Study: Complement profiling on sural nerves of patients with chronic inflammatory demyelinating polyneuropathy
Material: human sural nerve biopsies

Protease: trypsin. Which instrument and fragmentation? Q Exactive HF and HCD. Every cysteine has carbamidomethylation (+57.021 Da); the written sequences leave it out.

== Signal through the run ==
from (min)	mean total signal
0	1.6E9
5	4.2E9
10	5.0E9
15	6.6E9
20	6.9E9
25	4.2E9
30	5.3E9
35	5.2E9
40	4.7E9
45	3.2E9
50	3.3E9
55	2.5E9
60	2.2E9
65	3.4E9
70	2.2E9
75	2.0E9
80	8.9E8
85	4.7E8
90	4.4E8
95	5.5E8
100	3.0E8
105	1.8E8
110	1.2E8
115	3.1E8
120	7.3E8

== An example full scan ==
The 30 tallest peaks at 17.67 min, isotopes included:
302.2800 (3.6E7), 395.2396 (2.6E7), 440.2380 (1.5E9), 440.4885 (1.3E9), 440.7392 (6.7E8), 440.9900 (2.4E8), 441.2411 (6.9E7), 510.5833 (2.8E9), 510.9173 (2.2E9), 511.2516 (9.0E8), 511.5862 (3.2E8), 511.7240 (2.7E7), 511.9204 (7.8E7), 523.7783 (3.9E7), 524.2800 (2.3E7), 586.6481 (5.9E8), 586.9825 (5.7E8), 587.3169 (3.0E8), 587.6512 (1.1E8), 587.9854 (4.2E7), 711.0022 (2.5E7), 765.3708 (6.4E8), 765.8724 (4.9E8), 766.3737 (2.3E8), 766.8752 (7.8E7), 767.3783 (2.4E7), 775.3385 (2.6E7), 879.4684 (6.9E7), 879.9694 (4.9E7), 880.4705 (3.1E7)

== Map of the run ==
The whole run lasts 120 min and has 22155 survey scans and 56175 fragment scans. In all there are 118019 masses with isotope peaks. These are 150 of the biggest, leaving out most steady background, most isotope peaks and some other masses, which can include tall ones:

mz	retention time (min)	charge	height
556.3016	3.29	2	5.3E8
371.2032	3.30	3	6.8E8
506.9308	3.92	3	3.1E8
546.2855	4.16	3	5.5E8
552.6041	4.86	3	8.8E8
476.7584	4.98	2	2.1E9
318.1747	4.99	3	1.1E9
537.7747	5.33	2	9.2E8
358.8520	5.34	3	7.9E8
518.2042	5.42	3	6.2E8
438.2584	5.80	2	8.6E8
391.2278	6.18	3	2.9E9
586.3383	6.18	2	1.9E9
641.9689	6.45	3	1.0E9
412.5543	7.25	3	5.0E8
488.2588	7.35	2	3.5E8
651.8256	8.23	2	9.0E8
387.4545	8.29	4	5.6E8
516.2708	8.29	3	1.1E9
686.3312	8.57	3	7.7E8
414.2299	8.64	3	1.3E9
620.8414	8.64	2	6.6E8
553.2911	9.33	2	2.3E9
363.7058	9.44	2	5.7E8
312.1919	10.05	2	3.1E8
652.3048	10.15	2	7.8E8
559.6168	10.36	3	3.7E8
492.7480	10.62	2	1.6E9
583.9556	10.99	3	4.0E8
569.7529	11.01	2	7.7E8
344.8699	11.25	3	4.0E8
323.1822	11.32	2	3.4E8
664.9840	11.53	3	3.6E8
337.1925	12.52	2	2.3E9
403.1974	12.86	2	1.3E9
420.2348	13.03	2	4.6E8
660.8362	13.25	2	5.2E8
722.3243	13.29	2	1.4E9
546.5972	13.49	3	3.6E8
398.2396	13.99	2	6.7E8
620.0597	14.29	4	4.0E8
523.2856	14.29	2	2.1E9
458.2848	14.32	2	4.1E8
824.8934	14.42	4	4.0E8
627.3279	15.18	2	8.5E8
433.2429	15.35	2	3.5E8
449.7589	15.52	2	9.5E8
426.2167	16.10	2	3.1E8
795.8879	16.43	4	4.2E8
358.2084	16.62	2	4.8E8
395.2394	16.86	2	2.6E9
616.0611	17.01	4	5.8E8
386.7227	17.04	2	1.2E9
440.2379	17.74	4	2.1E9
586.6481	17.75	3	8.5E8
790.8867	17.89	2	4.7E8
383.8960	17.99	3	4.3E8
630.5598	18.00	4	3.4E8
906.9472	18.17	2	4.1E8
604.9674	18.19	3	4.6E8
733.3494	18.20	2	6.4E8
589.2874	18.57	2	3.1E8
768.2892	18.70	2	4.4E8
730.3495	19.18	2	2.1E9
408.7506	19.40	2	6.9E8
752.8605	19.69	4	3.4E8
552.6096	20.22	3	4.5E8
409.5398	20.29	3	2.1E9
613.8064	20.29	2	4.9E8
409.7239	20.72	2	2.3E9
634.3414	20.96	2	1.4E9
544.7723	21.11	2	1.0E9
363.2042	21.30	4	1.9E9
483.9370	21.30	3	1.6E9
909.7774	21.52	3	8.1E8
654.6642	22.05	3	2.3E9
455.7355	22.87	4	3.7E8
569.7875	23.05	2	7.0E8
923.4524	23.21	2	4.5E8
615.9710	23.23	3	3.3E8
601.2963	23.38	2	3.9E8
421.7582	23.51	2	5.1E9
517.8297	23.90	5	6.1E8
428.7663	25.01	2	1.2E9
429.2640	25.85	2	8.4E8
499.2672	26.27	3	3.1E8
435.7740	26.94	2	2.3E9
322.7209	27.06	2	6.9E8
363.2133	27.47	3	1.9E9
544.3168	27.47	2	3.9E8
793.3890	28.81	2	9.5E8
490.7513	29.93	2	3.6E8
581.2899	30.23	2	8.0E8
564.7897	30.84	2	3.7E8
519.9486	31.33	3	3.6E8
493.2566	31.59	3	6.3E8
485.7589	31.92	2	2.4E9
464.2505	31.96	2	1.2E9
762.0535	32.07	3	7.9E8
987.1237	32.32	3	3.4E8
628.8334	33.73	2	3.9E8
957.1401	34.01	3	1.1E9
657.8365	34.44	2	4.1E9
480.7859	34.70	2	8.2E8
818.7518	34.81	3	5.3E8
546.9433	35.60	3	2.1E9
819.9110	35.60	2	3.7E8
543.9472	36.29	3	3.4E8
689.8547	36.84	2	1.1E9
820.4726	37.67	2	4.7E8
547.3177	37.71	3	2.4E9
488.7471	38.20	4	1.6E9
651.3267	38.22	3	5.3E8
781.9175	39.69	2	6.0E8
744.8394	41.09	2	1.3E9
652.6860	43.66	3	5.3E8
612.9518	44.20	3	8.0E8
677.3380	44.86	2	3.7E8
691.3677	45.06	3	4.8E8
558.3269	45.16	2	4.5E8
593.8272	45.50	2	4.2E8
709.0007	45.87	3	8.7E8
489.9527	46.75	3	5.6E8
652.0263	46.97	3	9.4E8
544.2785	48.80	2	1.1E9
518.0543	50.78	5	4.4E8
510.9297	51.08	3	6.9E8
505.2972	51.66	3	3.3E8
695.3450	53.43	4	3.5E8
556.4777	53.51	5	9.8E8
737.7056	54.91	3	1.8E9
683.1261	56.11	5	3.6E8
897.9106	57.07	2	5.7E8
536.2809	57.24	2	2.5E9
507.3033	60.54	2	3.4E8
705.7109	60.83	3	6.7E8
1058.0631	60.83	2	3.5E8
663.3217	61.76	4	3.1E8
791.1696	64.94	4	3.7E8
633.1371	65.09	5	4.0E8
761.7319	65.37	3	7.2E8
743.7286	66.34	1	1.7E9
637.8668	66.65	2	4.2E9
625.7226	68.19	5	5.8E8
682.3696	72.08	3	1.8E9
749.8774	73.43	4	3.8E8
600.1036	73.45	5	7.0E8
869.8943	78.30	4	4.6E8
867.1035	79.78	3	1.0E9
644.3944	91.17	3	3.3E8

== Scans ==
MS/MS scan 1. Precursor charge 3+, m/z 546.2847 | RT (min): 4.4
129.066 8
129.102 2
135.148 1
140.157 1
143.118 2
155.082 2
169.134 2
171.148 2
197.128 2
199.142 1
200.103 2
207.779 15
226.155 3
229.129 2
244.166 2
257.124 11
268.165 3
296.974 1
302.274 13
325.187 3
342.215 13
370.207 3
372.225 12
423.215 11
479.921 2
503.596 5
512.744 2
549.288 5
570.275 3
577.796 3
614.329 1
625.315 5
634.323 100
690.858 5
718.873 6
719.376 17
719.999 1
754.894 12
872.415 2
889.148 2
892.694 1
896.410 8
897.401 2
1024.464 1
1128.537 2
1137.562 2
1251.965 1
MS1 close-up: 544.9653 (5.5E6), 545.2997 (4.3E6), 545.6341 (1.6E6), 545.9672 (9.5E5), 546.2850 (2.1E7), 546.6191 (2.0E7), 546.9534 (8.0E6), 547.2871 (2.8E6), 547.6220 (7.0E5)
Best hit: QQLQMEVKMLSSSK (about even)
From: Ski-like protein (SKIL, P12757), if the peptide is right
Matched peaks:
- y11^2+, 634.323
- y11^3+, 423.215
- y12^2+, 690.858
- y13^2+, 754.894
- y13^3+, 503.596
- b2, 257.124
- b3, 370.207
- y1-H2O, 129.102
- y11-H2O^2+, 625.315
- a2, 229.129
- a3, 342.215

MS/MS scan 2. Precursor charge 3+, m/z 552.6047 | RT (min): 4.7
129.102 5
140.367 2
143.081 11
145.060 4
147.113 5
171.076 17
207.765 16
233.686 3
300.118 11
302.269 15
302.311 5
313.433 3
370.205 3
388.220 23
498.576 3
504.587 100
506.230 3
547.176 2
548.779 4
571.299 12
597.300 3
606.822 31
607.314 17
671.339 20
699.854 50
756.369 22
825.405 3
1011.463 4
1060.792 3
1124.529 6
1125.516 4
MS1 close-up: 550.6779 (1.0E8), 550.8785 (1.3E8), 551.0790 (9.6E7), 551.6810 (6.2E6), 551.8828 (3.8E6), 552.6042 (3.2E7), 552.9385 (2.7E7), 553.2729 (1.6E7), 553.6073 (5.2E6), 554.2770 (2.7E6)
Best hit: GSP[Oxidation]GEAGRP[Oxidation]GEAGLP[Oxidation]GAK (about even)
From: Collagen alpha-1(I) chain (COL1A1, P02452), if the peptide is right
Matched peaks:
- y1, 147.113
- y4, 388.220
- y12^2+, 571.299
- y13^2+, 606.822
- y14^2+, 671.339
- y15^2+, 699.854
- y16^2+, 756.369
- y16^3+, 504.587
- b2, 145.060
- y1-H2O, 129.102
- y4-H2O, 370.205
- int. P[Oxidation]G-CO, 143.081
- int. P[Oxidation]G, 171.076
- int. P[Oxidation]GE, 300.118

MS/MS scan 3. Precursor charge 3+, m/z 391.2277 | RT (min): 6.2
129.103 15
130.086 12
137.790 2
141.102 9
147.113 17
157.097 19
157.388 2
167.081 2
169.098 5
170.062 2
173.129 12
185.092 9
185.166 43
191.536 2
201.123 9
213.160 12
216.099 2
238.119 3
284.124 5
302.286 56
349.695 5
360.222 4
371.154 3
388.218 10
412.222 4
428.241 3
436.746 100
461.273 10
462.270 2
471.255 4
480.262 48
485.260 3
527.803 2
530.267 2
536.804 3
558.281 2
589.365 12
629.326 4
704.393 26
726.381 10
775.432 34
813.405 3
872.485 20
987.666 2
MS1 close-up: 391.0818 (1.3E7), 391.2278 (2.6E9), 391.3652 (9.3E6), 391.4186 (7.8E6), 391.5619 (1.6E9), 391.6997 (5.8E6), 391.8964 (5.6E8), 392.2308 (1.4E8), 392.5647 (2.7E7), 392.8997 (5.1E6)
Best hit: VLSPADKTNVK (almost certain)
From: Hemoglobin subunit alpha (HBA1, P69905) (or a close relative)
Matched peaks:
- y1, 147.113
- y3, 360.222
- y4, 461.273
- y5, 589.365
- y6, 704.393
- y7, 775.432
- y7^2+, 388.218
- y8, 872.485
- y8^2+, 436.746
- y9^2+, 480.262
- y10^2+, 536.804
- b2, 213.160
- y1-H2O, 129.103
- y1-NH3, 130.086
- y9-H2O^2+, 471.255
- y10-H2O^2+, 527.803
- a2, 185.166
- int. PA-CO, 141.102
- int. SP-CO, 157.097
- int. SP-H2O, 167.081
- int. PA, 169.098
- int. LS-CO, 173.129
- int. SP, 185.092
- int. LS, 201.123
- int. TN, 216.099
- int. PAD, 284.124
- int. SPAD, 371.154
- int. PADK, 412.222

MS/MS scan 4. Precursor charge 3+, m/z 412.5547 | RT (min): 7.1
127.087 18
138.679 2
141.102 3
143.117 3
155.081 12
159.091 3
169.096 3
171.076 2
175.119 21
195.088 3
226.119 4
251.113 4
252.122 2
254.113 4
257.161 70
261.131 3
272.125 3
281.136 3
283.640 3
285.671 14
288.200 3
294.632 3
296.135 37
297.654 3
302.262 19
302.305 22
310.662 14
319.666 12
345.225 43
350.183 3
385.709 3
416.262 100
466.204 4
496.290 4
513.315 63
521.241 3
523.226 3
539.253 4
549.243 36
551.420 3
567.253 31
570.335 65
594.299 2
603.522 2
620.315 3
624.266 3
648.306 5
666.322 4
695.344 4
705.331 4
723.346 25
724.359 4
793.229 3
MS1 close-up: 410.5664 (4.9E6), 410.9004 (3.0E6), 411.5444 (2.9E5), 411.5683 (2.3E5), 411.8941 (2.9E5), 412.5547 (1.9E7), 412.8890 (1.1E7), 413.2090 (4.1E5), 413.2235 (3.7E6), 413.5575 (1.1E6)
Best hit: TGHP[Oxidation]GTVGPAGIR (more likely than not)
From: Collagen alpha-2(I) chain (COL1A2, P08123), if the peptide is right
Matched peaks:
- y1, 175.119
- y2, 288.200
- y3, 345.225
- y4, 416.262
- y5, 513.315
- y5^2+, 257.161
- y6, 570.335
- y6^2+, 285.671
- b3, 296.135
- b5, 466.204
- b6, 567.253
- b7, 666.322
- b8, 723.346
- y5-NH3, 496.290
- b6-H2O, 549.243
- b7-H2O, 648.306
- b8-H2O, 705.331
- a6, 539.253
- a8, 695.344
- int. GP-CO, 127.087
- int. PA-CO, 141.102
- int. GP, 155.081
- int. PA, 169.096
- int. P[Oxidation]G, 171.076
- int. GH, 195.088
- int. GPA, 226.119
- int. HP[Oxidation], 251.113
- int. P[Oxidation]GT-H2O, 254.113
- int. P[Oxidation]GT, 272.125

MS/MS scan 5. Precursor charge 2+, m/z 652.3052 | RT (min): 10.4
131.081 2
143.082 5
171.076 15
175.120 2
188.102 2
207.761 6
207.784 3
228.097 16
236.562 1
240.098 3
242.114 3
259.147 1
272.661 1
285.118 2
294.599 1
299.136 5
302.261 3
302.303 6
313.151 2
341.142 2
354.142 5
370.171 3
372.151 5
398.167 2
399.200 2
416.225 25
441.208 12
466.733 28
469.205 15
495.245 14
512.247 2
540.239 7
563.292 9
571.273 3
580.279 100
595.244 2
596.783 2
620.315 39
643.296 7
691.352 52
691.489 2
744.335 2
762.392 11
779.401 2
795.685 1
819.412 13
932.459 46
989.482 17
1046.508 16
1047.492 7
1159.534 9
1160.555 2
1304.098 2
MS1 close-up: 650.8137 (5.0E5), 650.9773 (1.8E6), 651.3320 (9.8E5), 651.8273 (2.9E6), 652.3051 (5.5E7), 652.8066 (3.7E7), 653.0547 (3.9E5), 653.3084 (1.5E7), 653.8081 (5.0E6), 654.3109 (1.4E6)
Best hit: GSP[Oxidation]GGP[Oxidation]GAAGFP[Oxidation]GAR (more likely than not)
From: Collagen alpha-1(III) chain (COL3A1, P02461), if the peptide is right
Matched peaks:
- y1, 175.120
- y4, 416.225
- y5, 563.292
- y6, 620.315
- y7, 691.352
- y8, 762.392
- y9, 819.412
- y10, 932.459
- y10^2+, 466.733
- y11, 989.482
- y11^2+, 495.245
- y12, 1046.508
- y13^2+, 580.279
- b5, 372.151
- y4-NH3, 399.200
- b3-H2O, 240.098
- b5-H2O, 354.142
- b8-H2O, 595.244
- parent-H2O^2+, 643.296
- int. AA, 143.082
- int. P[Oxidation]G, 171.076
- int. P[Oxidation]GG, 228.097
- int. P[Oxidation]GA, 242.114
- int. GGP[Oxidation]G, 285.118
- int. GP[Oxidation]GA, 299.136
- int. P[Oxidation]GAA, 313.151
- int. P[Oxidation]GAAG, 370.171
- int. P[Oxidation]GGP[Oxidation]G, 398.167
- int. P[Oxidation]GGP[Oxidation]GA, 469.205

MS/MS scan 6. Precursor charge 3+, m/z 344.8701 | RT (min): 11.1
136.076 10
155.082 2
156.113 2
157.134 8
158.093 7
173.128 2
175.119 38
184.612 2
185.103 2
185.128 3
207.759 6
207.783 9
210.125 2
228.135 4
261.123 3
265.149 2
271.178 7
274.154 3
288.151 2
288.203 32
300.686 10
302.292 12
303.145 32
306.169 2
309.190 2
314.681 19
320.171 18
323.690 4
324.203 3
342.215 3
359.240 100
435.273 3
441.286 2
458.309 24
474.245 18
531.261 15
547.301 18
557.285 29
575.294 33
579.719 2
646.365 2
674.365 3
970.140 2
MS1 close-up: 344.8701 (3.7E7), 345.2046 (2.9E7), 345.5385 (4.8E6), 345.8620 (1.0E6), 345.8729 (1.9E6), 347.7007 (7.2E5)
Best hit: YRPGTVALR (almost certain)
From: Histone H3.3 (H3-3A, P84243) (or a close relative)
Matched peaks:
- y1, 175.119
- y2, 288.203
- y3, 359.240
- y4, 458.309
- y8^2+, 435.273
- b2, 320.171
- b4, 474.245
- b5, 575.294
- b5^2+, 288.151
- b6, 674.365
- y1-NH3, 158.093
- y2-NH3, 271.178
- y3-NH3, 342.215
- y4-NH3, 441.286
- b2-NH3, 303.145
- b5-H2O, 557.285
- a5, 547.301
- a6, 646.365
- int. PG, 155.082
- int. AL-CO, 157.134
- int. AL, 185.128
- immonium Y, 136.076

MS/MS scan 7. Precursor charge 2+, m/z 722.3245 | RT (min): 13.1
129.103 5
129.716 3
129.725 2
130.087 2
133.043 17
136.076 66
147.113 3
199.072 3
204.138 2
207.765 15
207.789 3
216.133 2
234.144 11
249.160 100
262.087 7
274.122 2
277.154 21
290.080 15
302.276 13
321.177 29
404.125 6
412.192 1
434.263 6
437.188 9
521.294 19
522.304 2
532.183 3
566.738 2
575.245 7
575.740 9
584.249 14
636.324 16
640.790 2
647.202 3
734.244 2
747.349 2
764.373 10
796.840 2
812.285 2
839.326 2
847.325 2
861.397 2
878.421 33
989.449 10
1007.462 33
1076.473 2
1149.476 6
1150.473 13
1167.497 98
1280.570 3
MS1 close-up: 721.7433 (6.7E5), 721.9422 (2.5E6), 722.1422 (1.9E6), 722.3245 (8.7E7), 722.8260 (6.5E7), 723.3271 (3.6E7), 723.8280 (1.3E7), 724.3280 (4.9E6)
Best hit: YICENQDSISSK (almost certain)
From: Albumin (ALB, P02768)
Matched peaks:
- y1, 147.113
- y2, 234.144
- y3, 321.177
- y4, 434.263
- y5, 521.294
- y6, 636.324
- y7, 764.373
- y8, 878.421
- y9, 1007.462
- y10, 1167.497
- y10^2+, 584.249
- y11, 1280.570
- y11^2+, 640.790
- b2, 277.154
- b3, 437.188
- y1-H2O, 129.103
- y1-NH3, 130.087
- y2-H2O, 216.133
- y7-NH3, 747.349
- y8-NH3, 861.397
- y9-H2O, 989.449
- y10-H2O, 1149.476
- y10-NH3, 1150.473
- y10-H2O^2+, 575.245
- y10-NH3^2+, 575.740
- a2, 249.160
- int. CE-CO, 262.087
- int. IC, 274.122
- int. CE, 290.080
- int. CEN, 404.125
- int. CENQ, 532.183
- immonium C(cam), 133.043
- immonium Y, 136.076

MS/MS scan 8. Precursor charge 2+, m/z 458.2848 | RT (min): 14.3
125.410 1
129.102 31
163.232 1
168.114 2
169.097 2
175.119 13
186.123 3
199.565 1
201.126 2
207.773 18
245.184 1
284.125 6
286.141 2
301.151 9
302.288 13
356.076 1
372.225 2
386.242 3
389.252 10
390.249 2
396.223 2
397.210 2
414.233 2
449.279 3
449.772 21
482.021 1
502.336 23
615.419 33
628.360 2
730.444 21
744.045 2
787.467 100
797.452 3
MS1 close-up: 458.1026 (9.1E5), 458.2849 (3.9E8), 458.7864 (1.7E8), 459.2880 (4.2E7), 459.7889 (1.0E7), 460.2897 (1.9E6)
Best hit: KGDIITIR (almost certain)
From: Myelin P2 protein (PMP2, P02689)
Matched peaks:
- y1, 175.119
- y3, 389.252
- y4, 502.336
- y5, 615.419
- y6, 730.444
- y7, 787.467
- b2, 186.123
- b3, 301.151
- b4, 414.233
- b6, 628.360
- y3-NH3, 372.225
- b2-H2O, 168.114
- b2-NH3, 169.097
- b3-NH3, 284.125
- b4-H2O, 396.223
- b4-NH3, 397.210
- a4, 386.242
- parent-H2O^2+, 449.279
- parent-NH3^2+, 449.772
- int. GDI, 286.141

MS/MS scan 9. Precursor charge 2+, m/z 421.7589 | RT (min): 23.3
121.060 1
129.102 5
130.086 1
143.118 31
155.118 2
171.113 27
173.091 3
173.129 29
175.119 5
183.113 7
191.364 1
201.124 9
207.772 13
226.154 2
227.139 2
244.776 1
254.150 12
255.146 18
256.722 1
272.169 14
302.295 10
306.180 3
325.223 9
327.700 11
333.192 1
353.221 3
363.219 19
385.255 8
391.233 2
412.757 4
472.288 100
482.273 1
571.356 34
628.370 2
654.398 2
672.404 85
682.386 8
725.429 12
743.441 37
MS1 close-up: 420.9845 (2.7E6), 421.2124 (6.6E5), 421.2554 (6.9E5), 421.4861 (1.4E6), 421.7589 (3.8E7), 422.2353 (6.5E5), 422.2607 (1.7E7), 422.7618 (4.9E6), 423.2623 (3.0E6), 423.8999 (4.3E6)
Best hit: VATVSLPR (almost certain)
From: Trypsin (P00761, Sus scrofa), a common contaminant
Matched peaks:
- y1, 175.119
- y2, 272.169
- y3, 385.255
- y4, 472.288
- y6, 672.404
- y7, 743.441
- b2, 171.113
- y2-NH3, 255.146
- y6-H2O, 654.398
- y6-H2O^2+, 327.700
- y7-H2O, 725.429
- y7-H2O^2+, 363.219
- b3-H2O, 254.150
- b4-H2O, 353.221
- a2, 143.118
- parent-H2O^2+, 412.757
- int. AT, 173.091
- int. TV-CO, 173.129
- int. TV-H2O, 183.113
- int. TV, 201.124

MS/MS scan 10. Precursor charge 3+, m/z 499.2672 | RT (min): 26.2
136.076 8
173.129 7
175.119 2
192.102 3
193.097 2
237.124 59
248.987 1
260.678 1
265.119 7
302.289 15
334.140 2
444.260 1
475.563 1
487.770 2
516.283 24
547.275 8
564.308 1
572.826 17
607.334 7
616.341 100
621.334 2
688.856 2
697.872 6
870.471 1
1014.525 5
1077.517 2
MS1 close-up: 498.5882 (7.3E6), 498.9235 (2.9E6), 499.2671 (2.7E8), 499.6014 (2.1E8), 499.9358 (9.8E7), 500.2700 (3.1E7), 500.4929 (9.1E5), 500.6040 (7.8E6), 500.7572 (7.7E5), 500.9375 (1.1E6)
Best hit: TYSLGSALRPSTSR (almost certain)
From: Vimentin (VIM, P08670)
Matched peaks:
- y1, 175.119
- y5, 547.275
- y8^2+, 444.260
- y9^2+, 487.770
- y10^2+, 516.283
- y11^2+, 572.826
- y12^2+, 616.341
- y13^2+, 697.872
- b2, 265.119
- y8-NH3, 870.471
- y10-NH3, 1014.525
- y11-NH3^2+, 564.308
- y12-H2O^2+, 607.334
- b3-H2O, 334.140
- a2, 237.124
- immonium Y, 136.076

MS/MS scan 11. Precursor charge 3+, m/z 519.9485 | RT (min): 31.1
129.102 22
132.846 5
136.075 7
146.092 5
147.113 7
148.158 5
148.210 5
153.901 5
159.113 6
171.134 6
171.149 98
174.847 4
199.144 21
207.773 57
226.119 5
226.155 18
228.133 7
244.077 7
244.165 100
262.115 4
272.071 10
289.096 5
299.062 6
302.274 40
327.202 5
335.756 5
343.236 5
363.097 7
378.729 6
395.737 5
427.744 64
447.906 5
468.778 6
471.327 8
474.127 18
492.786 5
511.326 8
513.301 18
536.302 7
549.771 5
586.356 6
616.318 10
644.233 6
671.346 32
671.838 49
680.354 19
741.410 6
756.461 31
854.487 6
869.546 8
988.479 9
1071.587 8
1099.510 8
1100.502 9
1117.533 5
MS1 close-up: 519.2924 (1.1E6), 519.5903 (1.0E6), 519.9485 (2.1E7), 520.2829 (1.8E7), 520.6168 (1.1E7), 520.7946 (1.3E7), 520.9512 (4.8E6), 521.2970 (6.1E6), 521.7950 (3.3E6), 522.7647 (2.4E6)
Best hit: VVQCSDLGLDKVPK (almost certain)
From: Decorin (DCN, P07585)
Matched peaks:
- y1, 147.113
- y2, 244.165
- y3, 343.236
- y4, 471.327
- y5, 586.356
- y7, 756.461
- y7^2+, 378.729
- y8, 869.546
- y9^2+, 492.786
- y10, 1071.587
- y10^2+, 536.302
- y11^2+, 616.318
- y12^2+, 680.354
- b2, 199.144
- b3, 327.202
- y1-H2O, 129.102
- y2-H2O, 226.155
- y12-H2O^2+, 671.346
- y12-NH3^2+, 671.838
- a2, 171.149
- int. VQ, 228.133
- int. QC, 289.096
- int. CSD, 363.097

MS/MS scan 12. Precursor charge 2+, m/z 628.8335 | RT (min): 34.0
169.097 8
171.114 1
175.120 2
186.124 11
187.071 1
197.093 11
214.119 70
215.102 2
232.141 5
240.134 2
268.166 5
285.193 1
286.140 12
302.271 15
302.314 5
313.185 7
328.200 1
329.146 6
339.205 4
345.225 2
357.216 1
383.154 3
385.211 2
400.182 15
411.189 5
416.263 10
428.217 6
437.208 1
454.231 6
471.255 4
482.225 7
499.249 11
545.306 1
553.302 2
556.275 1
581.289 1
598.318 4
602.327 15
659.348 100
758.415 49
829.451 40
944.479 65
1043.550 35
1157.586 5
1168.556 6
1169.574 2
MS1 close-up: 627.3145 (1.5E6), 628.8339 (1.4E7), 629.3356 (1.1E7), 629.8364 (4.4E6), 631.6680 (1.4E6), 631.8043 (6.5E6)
Best hit: VNVDAVGGEALGR (almost certain)
From: Hemoglobin subunit delta (HBD, P02042) (or a close relative)
Matched peaks:
- y1, 175.120
- y2, 232.141
- y3, 345.225
- y4, 416.263
- y5, 545.306
- y6, 602.327
- y7, 659.348
- y8, 758.415
- y9, 829.451
- y10, 944.479
- y11, 1043.550
- y12, 1157.586
- b2, 214.119
- b3, 313.185
- b4, 428.217
- b5, 499.249
- b6, 598.318
- y3-NH3, 328.200
- b2-NH3, 197.093
- b4-NH3, 411.189
- b5-NH3, 482.225
- b6-NH3, 581.289
- a2, 186.124
- a3, 285.193
- a5, 471.255
- int. AV, 171.114
- int. DA, 187.071
- int. VD, 215.102
- int. VDA, 286.140
- int. NVD, 329.146
- int. VDAV, 385.211
- int. NVDA, 400.182

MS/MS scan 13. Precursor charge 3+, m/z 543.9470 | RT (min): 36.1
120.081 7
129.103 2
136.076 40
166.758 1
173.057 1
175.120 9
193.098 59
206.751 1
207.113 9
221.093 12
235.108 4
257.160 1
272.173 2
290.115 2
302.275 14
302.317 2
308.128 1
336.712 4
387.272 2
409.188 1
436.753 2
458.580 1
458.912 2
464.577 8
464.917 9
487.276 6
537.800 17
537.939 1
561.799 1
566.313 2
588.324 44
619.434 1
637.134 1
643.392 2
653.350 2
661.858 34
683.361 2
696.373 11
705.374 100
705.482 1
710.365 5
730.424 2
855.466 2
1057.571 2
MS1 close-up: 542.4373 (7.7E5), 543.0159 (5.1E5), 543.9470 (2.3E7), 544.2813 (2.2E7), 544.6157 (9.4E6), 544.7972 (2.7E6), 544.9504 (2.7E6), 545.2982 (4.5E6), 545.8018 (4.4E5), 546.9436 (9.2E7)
Best hit: GYSFTTTAEREIVR (almost certain)
From: Actin, cytoplasmic 2 (ACTG1, P63261) (or a close relative)
Matched peaks:
- y1, 175.120
- y3, 387.272
- y5^2+, 336.712
- y7^2+, 436.753
- y8^2+, 487.276
- y9^2+, 537.800
- y10^2+, 588.324
- y11^2+, 661.858
- y12^2+, 705.374
- b2, 221.093
- b3, 308.128
- y2-NH3, 257.160
- y7-NH3, 855.466
- y9-NH3, 1057.571
- y11-NH3^2+, 653.350
- y12-H2O^2+, 696.373
- b3-H2O, 290.115
- a2, 193.098
- parent-H2O^3+, 537.939
- int. SF-CO, 207.113
- int. SF, 235.108
- immonium F, 120.081
- immonium Y, 136.076

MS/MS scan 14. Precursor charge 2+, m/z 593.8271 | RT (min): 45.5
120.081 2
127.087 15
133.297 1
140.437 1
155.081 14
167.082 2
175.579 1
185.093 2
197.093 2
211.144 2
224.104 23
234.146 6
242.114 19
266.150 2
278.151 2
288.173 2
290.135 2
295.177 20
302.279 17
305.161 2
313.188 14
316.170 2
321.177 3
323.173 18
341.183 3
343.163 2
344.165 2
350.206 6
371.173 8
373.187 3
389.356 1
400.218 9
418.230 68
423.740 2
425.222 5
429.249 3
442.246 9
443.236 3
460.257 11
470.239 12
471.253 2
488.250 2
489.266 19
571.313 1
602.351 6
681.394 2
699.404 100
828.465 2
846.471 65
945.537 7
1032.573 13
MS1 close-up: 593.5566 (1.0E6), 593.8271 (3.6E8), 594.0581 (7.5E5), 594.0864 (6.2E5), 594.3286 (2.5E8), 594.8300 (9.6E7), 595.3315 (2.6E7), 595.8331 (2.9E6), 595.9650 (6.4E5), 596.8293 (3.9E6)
Best hit: GPSVFPLAPSSK (almost certain)
From: Immunoglobulin gamma-1 heavy chain (P0DOX5) (or a close relative)
Matched peaks:
- y2, 234.146
- y3, 321.177
- y4, 418.230
- y5, 489.266
- y6, 602.351
- y7, 699.404
- y7^2+, 350.206
- y8, 846.471
- y8^2+, 423.740
- y9, 945.537
- y10, 1032.573
- b2, 155.081
- b3, 242.114
- b4, 341.183
- b5, 488.250
- y4-H2O, 400.218
- y5-H2O, 471.253
- y7-H2O, 681.394
- y8-H2O, 828.465
- b3-H2O, 224.104
- b4-H2O, 323.173
- b5-H2O, 470.239
- a2, 127.087
- a4, 313.188
- a5, 460.257
- int. PS-H2O, 167.082
- int. PS, 185.093
- int. PL, 211.144
- int. APSS, 343.163
- int. FPLA, 429.249
- immonium F, 120.081

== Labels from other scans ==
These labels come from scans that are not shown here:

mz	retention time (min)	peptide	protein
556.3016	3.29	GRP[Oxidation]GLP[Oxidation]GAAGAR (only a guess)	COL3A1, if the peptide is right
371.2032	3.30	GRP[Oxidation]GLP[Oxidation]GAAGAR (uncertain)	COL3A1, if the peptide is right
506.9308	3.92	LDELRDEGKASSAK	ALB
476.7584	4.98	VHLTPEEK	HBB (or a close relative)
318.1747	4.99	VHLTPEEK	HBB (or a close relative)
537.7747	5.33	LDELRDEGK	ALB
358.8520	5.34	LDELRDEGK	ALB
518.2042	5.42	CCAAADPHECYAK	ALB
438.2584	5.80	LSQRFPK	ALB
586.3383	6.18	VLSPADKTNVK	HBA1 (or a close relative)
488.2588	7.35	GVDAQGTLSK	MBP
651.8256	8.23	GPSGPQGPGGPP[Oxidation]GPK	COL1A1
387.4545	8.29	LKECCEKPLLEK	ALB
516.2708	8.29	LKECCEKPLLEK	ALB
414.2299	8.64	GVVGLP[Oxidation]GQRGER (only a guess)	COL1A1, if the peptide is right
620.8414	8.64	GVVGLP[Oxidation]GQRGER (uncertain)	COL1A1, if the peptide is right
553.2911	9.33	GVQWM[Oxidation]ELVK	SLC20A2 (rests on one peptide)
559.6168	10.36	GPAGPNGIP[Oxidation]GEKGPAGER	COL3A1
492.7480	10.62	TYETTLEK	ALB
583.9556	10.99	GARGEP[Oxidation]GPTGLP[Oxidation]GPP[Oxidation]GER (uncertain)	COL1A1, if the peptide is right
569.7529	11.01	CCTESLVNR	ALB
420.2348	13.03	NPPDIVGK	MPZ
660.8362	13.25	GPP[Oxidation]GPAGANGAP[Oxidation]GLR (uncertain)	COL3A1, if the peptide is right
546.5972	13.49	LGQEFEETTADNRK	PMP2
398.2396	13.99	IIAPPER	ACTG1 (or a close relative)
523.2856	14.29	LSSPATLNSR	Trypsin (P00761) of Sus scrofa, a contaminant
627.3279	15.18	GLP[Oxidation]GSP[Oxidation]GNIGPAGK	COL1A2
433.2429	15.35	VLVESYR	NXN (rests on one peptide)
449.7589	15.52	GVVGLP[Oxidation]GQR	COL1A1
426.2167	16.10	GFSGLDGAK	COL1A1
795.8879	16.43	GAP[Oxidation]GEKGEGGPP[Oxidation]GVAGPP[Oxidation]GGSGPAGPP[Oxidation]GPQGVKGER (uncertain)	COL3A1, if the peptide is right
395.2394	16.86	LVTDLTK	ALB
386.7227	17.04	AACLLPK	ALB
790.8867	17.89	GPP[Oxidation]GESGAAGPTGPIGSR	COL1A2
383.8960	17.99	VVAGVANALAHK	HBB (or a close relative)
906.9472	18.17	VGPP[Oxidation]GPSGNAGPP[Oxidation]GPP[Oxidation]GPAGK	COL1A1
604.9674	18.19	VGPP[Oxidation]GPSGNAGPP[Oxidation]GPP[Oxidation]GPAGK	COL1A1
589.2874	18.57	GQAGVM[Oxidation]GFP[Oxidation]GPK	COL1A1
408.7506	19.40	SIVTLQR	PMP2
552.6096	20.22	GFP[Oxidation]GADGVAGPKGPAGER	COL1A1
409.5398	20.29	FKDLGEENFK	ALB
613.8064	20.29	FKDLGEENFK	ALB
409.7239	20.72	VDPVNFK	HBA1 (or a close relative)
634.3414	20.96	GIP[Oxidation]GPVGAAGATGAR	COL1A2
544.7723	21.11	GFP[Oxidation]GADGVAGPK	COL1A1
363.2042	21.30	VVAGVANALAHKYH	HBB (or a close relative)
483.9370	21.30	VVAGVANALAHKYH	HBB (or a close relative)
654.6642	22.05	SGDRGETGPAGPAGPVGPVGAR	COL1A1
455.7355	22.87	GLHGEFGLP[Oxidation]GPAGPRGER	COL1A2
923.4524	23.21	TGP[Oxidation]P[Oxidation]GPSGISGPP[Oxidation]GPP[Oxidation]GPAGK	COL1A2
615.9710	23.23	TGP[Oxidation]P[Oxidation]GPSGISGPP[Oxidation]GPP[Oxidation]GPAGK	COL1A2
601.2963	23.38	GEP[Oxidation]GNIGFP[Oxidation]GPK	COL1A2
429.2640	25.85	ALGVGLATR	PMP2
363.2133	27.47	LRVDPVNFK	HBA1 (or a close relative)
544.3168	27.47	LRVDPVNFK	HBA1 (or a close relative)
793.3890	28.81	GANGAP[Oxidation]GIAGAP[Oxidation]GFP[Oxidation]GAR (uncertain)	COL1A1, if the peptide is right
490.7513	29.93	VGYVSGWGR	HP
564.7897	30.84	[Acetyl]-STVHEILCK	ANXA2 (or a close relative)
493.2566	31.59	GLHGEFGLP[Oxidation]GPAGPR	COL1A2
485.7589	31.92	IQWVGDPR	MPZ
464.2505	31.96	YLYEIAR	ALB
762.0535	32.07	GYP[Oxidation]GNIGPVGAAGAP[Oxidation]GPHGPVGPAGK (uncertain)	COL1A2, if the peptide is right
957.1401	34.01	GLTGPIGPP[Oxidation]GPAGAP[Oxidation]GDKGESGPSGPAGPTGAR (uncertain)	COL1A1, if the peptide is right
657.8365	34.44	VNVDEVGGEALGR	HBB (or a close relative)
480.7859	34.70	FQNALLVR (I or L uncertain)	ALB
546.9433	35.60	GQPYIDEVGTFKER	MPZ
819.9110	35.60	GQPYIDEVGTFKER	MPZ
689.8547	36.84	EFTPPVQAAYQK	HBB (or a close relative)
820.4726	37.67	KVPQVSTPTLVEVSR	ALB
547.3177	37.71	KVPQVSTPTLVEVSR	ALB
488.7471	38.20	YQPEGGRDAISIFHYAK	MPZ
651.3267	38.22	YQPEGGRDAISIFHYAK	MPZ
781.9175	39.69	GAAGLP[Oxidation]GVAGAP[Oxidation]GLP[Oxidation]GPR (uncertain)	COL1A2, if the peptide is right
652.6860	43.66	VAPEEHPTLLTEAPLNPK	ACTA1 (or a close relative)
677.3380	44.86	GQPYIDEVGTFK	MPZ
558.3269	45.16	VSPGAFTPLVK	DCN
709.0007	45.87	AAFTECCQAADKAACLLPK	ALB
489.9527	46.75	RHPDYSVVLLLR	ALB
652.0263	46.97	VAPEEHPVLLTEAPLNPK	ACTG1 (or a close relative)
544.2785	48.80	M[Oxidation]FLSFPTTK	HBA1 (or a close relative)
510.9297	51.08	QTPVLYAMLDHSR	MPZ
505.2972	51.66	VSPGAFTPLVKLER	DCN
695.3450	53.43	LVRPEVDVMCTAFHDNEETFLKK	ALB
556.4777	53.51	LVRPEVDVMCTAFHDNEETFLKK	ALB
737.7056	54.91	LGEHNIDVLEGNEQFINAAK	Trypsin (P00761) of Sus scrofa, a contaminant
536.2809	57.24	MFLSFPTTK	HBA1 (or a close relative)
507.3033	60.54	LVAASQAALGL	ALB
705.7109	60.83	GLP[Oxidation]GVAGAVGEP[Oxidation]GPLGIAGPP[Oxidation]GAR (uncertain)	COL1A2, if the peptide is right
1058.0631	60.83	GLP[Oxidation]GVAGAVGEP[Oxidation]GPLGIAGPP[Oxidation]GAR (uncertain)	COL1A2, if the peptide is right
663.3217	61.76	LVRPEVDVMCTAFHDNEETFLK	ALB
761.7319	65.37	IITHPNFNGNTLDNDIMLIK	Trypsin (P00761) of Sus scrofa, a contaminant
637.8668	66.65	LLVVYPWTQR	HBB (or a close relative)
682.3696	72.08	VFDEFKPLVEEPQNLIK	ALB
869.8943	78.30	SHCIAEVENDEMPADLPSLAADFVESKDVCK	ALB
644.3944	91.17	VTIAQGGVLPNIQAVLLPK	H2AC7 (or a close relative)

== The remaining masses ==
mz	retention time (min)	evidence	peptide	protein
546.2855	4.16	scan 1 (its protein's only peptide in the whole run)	QQLQMEVKMLSSSK (uncertain)	SKIL, if the peptide is right (rests on one peptide)
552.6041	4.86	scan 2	GSP[Oxidation]GEAGRP[Oxidation]GEAGLP[Oxidation]GAK (only a guess)	COL1A1, if the peptide is right
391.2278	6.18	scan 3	VLSPADKTNVK	HBA1 (or a close relative)
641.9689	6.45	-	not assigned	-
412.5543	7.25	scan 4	TGHP[Oxidation]GTVGPAGIR (uncertain)	COL1A2, if the peptide is right
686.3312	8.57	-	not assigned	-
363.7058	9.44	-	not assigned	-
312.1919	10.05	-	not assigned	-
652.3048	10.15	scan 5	GSP[Oxidation]GGP[Oxidation]GAAGFP[Oxidation]GAR (uncertain)	COL3A1, if the peptide is right
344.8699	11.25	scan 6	YRPGTVALR	H3-3A (or a close relative)
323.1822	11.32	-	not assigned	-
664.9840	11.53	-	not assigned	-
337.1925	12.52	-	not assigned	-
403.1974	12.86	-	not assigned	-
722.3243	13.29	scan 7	YICENQDSISSK	ALB
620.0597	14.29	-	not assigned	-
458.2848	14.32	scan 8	KGDIITIR	PMP2
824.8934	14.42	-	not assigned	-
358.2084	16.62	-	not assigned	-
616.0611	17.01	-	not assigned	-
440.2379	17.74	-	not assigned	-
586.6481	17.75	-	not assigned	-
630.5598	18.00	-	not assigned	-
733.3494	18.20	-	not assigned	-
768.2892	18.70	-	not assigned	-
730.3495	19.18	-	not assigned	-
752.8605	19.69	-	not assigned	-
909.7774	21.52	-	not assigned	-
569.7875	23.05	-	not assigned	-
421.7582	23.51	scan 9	VATVSLPR	Trypsin (P00761) of Sus scrofa, a contaminant
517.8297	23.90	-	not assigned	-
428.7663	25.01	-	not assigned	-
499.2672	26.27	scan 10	TYSLGSALRPSTSR	VIM
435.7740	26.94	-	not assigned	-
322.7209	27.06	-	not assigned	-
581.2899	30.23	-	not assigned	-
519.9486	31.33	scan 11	VVQCSDLGLDKVPK	DCN
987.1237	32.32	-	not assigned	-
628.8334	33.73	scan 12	VNVDAVGGEALGR	HBD (or a close relative)
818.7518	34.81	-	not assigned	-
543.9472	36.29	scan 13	GYSFTTTAEREIVR	ACTG1 (or a close relative)
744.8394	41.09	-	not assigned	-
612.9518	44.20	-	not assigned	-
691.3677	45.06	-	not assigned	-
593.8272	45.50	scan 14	GPSVFPLAPSSK	Immunoglobulin gamma-1 heavy chain (P0DOX5) (or a close relative)
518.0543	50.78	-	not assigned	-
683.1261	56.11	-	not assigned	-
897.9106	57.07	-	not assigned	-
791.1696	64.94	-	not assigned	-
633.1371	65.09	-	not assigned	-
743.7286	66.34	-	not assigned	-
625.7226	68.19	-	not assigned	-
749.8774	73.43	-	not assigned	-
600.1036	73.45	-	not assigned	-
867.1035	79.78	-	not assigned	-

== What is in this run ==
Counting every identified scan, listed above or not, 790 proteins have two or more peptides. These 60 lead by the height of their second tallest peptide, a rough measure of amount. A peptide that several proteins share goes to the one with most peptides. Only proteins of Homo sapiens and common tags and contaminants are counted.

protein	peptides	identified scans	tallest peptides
Hemoglobin subunit beta (HBB, P68871)	27	1434	4.2E9 4.1E9 3.6E9
Hemoglobin subunit alpha (HBA1, P69905)	25	889	3.9E9 2.9E9 2.5E9
Albumin (ALB, P02768)	101	1398	2.6E9 2.4E9 2.1E9
Myelin protein P0 (MPZ, P25189)	31	447	2.4E9 2.1E9 1.6E9
Trypsin (P00761, Sus scrofa), a common contaminant	9	188	5.1E9 2.1E9 1.8E9
Collagen alpha-1(I) chain (COL1A1, P02452)	69	503	2.3E9 1.3E9 1.1E9
Actin, cytoplasmic 2 (ACTG1, P63261)	37	595	1.4E9 1.2E9 9.4E8
Collagen alpha-2(I) chain (COL1A2, P08123)	55	260	1.4E9 8.5E8 7.9E8
Myelin P2 protein (PMP2, P02689)	25	202	8.4E8 6.9E8 4.1E8
Collagen alpha-1(III) chain (COL3A1, P02461)	52	276	7.8E8 6.8E8 5.2E8
Immunoglobulin gamma-1 heavy chain (P0DOX5)	25	144	6.8E8 4.2E8 2.5E8
Histone H3.3 (H3-3A, P84243)	8	59	5.3E8 4.0E8 3.1E8
Myelin basic protein (MBP, P02686)	18	168	5.4E8 3.7E8 3.6E8
Decorin (DCN, P07585)	33	269	4.5E8 3.6E8 3.3E8
Vimentin (VIM, P08670)	67	396	3.4E8 3.3E8 3.1E8
Histone H2A type 1-D (H2AC7, P20671) (or a close relative)	7	54	6.6E8 3.3E8 6.1E7
Lumican (LUM, P51884)	23	162	2.9E8 2.8E8 2.2E8
Haptoglobin (HP, P00738)	24	196	3.6E8 2.7E8 2.6E8
Histone H4 (H4C1, P62805)	14	119	6.0E8 2.6E8 2.2E8
Collagen alpha-1(VI) chain (COL6A1, P12109)	49	214	2.6E8 2.4E8 2.0E8
Annexin A2 (ANXA2, P07355)	49	252	3.7E8 2.3E8 2.3E8
Collagen alpha-3(VI) chain (COL6A3, P12111)	167	769	2.3E8 2.2E8 1.9E8
Actin, alpha skeletal muscle (ACTA1, P68133)	16	99	5.3E8 2.0E8 1.5E8
Hemoglobin subunit delta (HBD, P02042)	13	99	3.9E8 1.9E8 7.2E7
Tubulin alpha-1A chain (TUBA1A, Q71U36) (or a close relative)	24	173	2.2E8 1.8E8 1.3E8
Alpha-1-antitrypsin (SERPINA1, P01009)	28	151	2.4E8 1.8E8 9.3E7
Peroxiredoxin-2 (PRDX2, P32119)	16	58	1.9E8 1.7E8 1.1E8
Histone H2B type 1-C/E/F/G/I (H2BC4, P62807) (or a close relative)	8	127	6.5E8 1.5E8 9.8E7
Asporin (ASPN, Q9BXN1)	27	124	1.8E8 1.5E8 1.1E8
Mimecan (OGN, P20774)	22	86	1.5E8 1.4E8 1.4E8
Immunoglobulin kappa light chain (P0DOX7)	8	80	2.0E8 1.4E8 7.3E7
Carbonic anhydrase 1 (CA1, P00915)	16	75	2.1E8 1.3E8 9.1E7
Tropomyosin beta chain (TPM2, P07951)	26	65	1.8E8 1.3E8 5.3E7
Collagen alpha-2(VI) chain (COL6A2, P12110)	35	130	1.4E8 1.2E8 1.1E8
Prolargin (PRELP, P51888)	19	97	1.4E8 1.2E8 9.7E7
Histone H1.4 (H1-4, P10412)	11	32	4.7E8 1.1E8 9.6E7
Periaxin (PRX, Q9BXM0)	104	271	1.9E8 1.0E8 9.1E7
Fibrillin-1 (FBN1, P35555)	84	241	1.4E8 1.0E8 8.6E7
Serotransferrin (TF, P02787)	55	212	1.8E8 1.0E8 1.0E8
Apolipoprotein A-I (APOA1, P02647)	30	139	1.1E8 1.0E8 8.9E7
Glyceraldehyde-3-phosphate dehydrogenase (GAPDH, P04406)	22	97	1.6E8 1.0E8 6.4E7
Galectin-1 (LGALS1, P09382)	11	45	1.1E8 1.0E8 8.9E7
Fibrinogen beta chain (FGB, P02675)	36	126	1.2E8 9.9E7 9.4E7
Fibrinogen gamma chain (FGG, P02679)	28	113	1.2E8 9.6E7 8.4E7
Fibrinogen alpha chain (FGA, P02671)	39	130	1.8E8 9.3E7 7.8E7
Peptidyl-prolyl cis-trans isomerase A (PPIA, P62937)	10	60	1.1E8 8.7E7 4.5E7
Collagen alpha-2(IV) chain (COL4A2, P08572)	19	54	1.5E8 8.7E7 5.7E7
Biglycan (BGN, P21810)	18	53	9.4E7 7.8E7 7.7E7
Tubulin beta-4B chain (TUBB4B, P68371)	34	220	8.5E7 7.1E7 7.0E7
Neutrophil defensin 3 (DEFA3, P59666) (or a close relative)	4	8	7.5E7 7.0E7 6.8E7
Cysteine and glycine-rich protein 1 (CSRP1, P21291)	9	23	7.0E7 6.9E7 3.6E7
Collagen alpha-1(IV) chain (COL4A1, P02462)	15	50	8.3E7 6.8E7 5.9E7
Prelamin-A/C (LMNA, P02545)	53	121	1.3E8 6.2E7 6.1E7
Neurofilament light polypeptide (NEFL, P07196)	34	84	8.5E7 6.2E7 5.9E7
Complement C3 (C3, P01024)	83	193	6.6E7 6.0E7 5.4E7
Transgelin (TAGLN, Q01995)	22	81	8.7E7 5.9E7 5.7E7
Filamin-A (FLNA, P21333)	110	212	6.3E7 5.7E7 5.2E7
Gelsolin (GSN, P06396)	26	67	6.0E7 5.7E7 5.0E7
Fructose-bisphosphate aldolase A (ALDOA, P04075)	24	46	5.8E7 5.7E7 5.1E7
Peripherin (PRPH, P41219)	32	65	5.8E7 5.6E7 4.3E7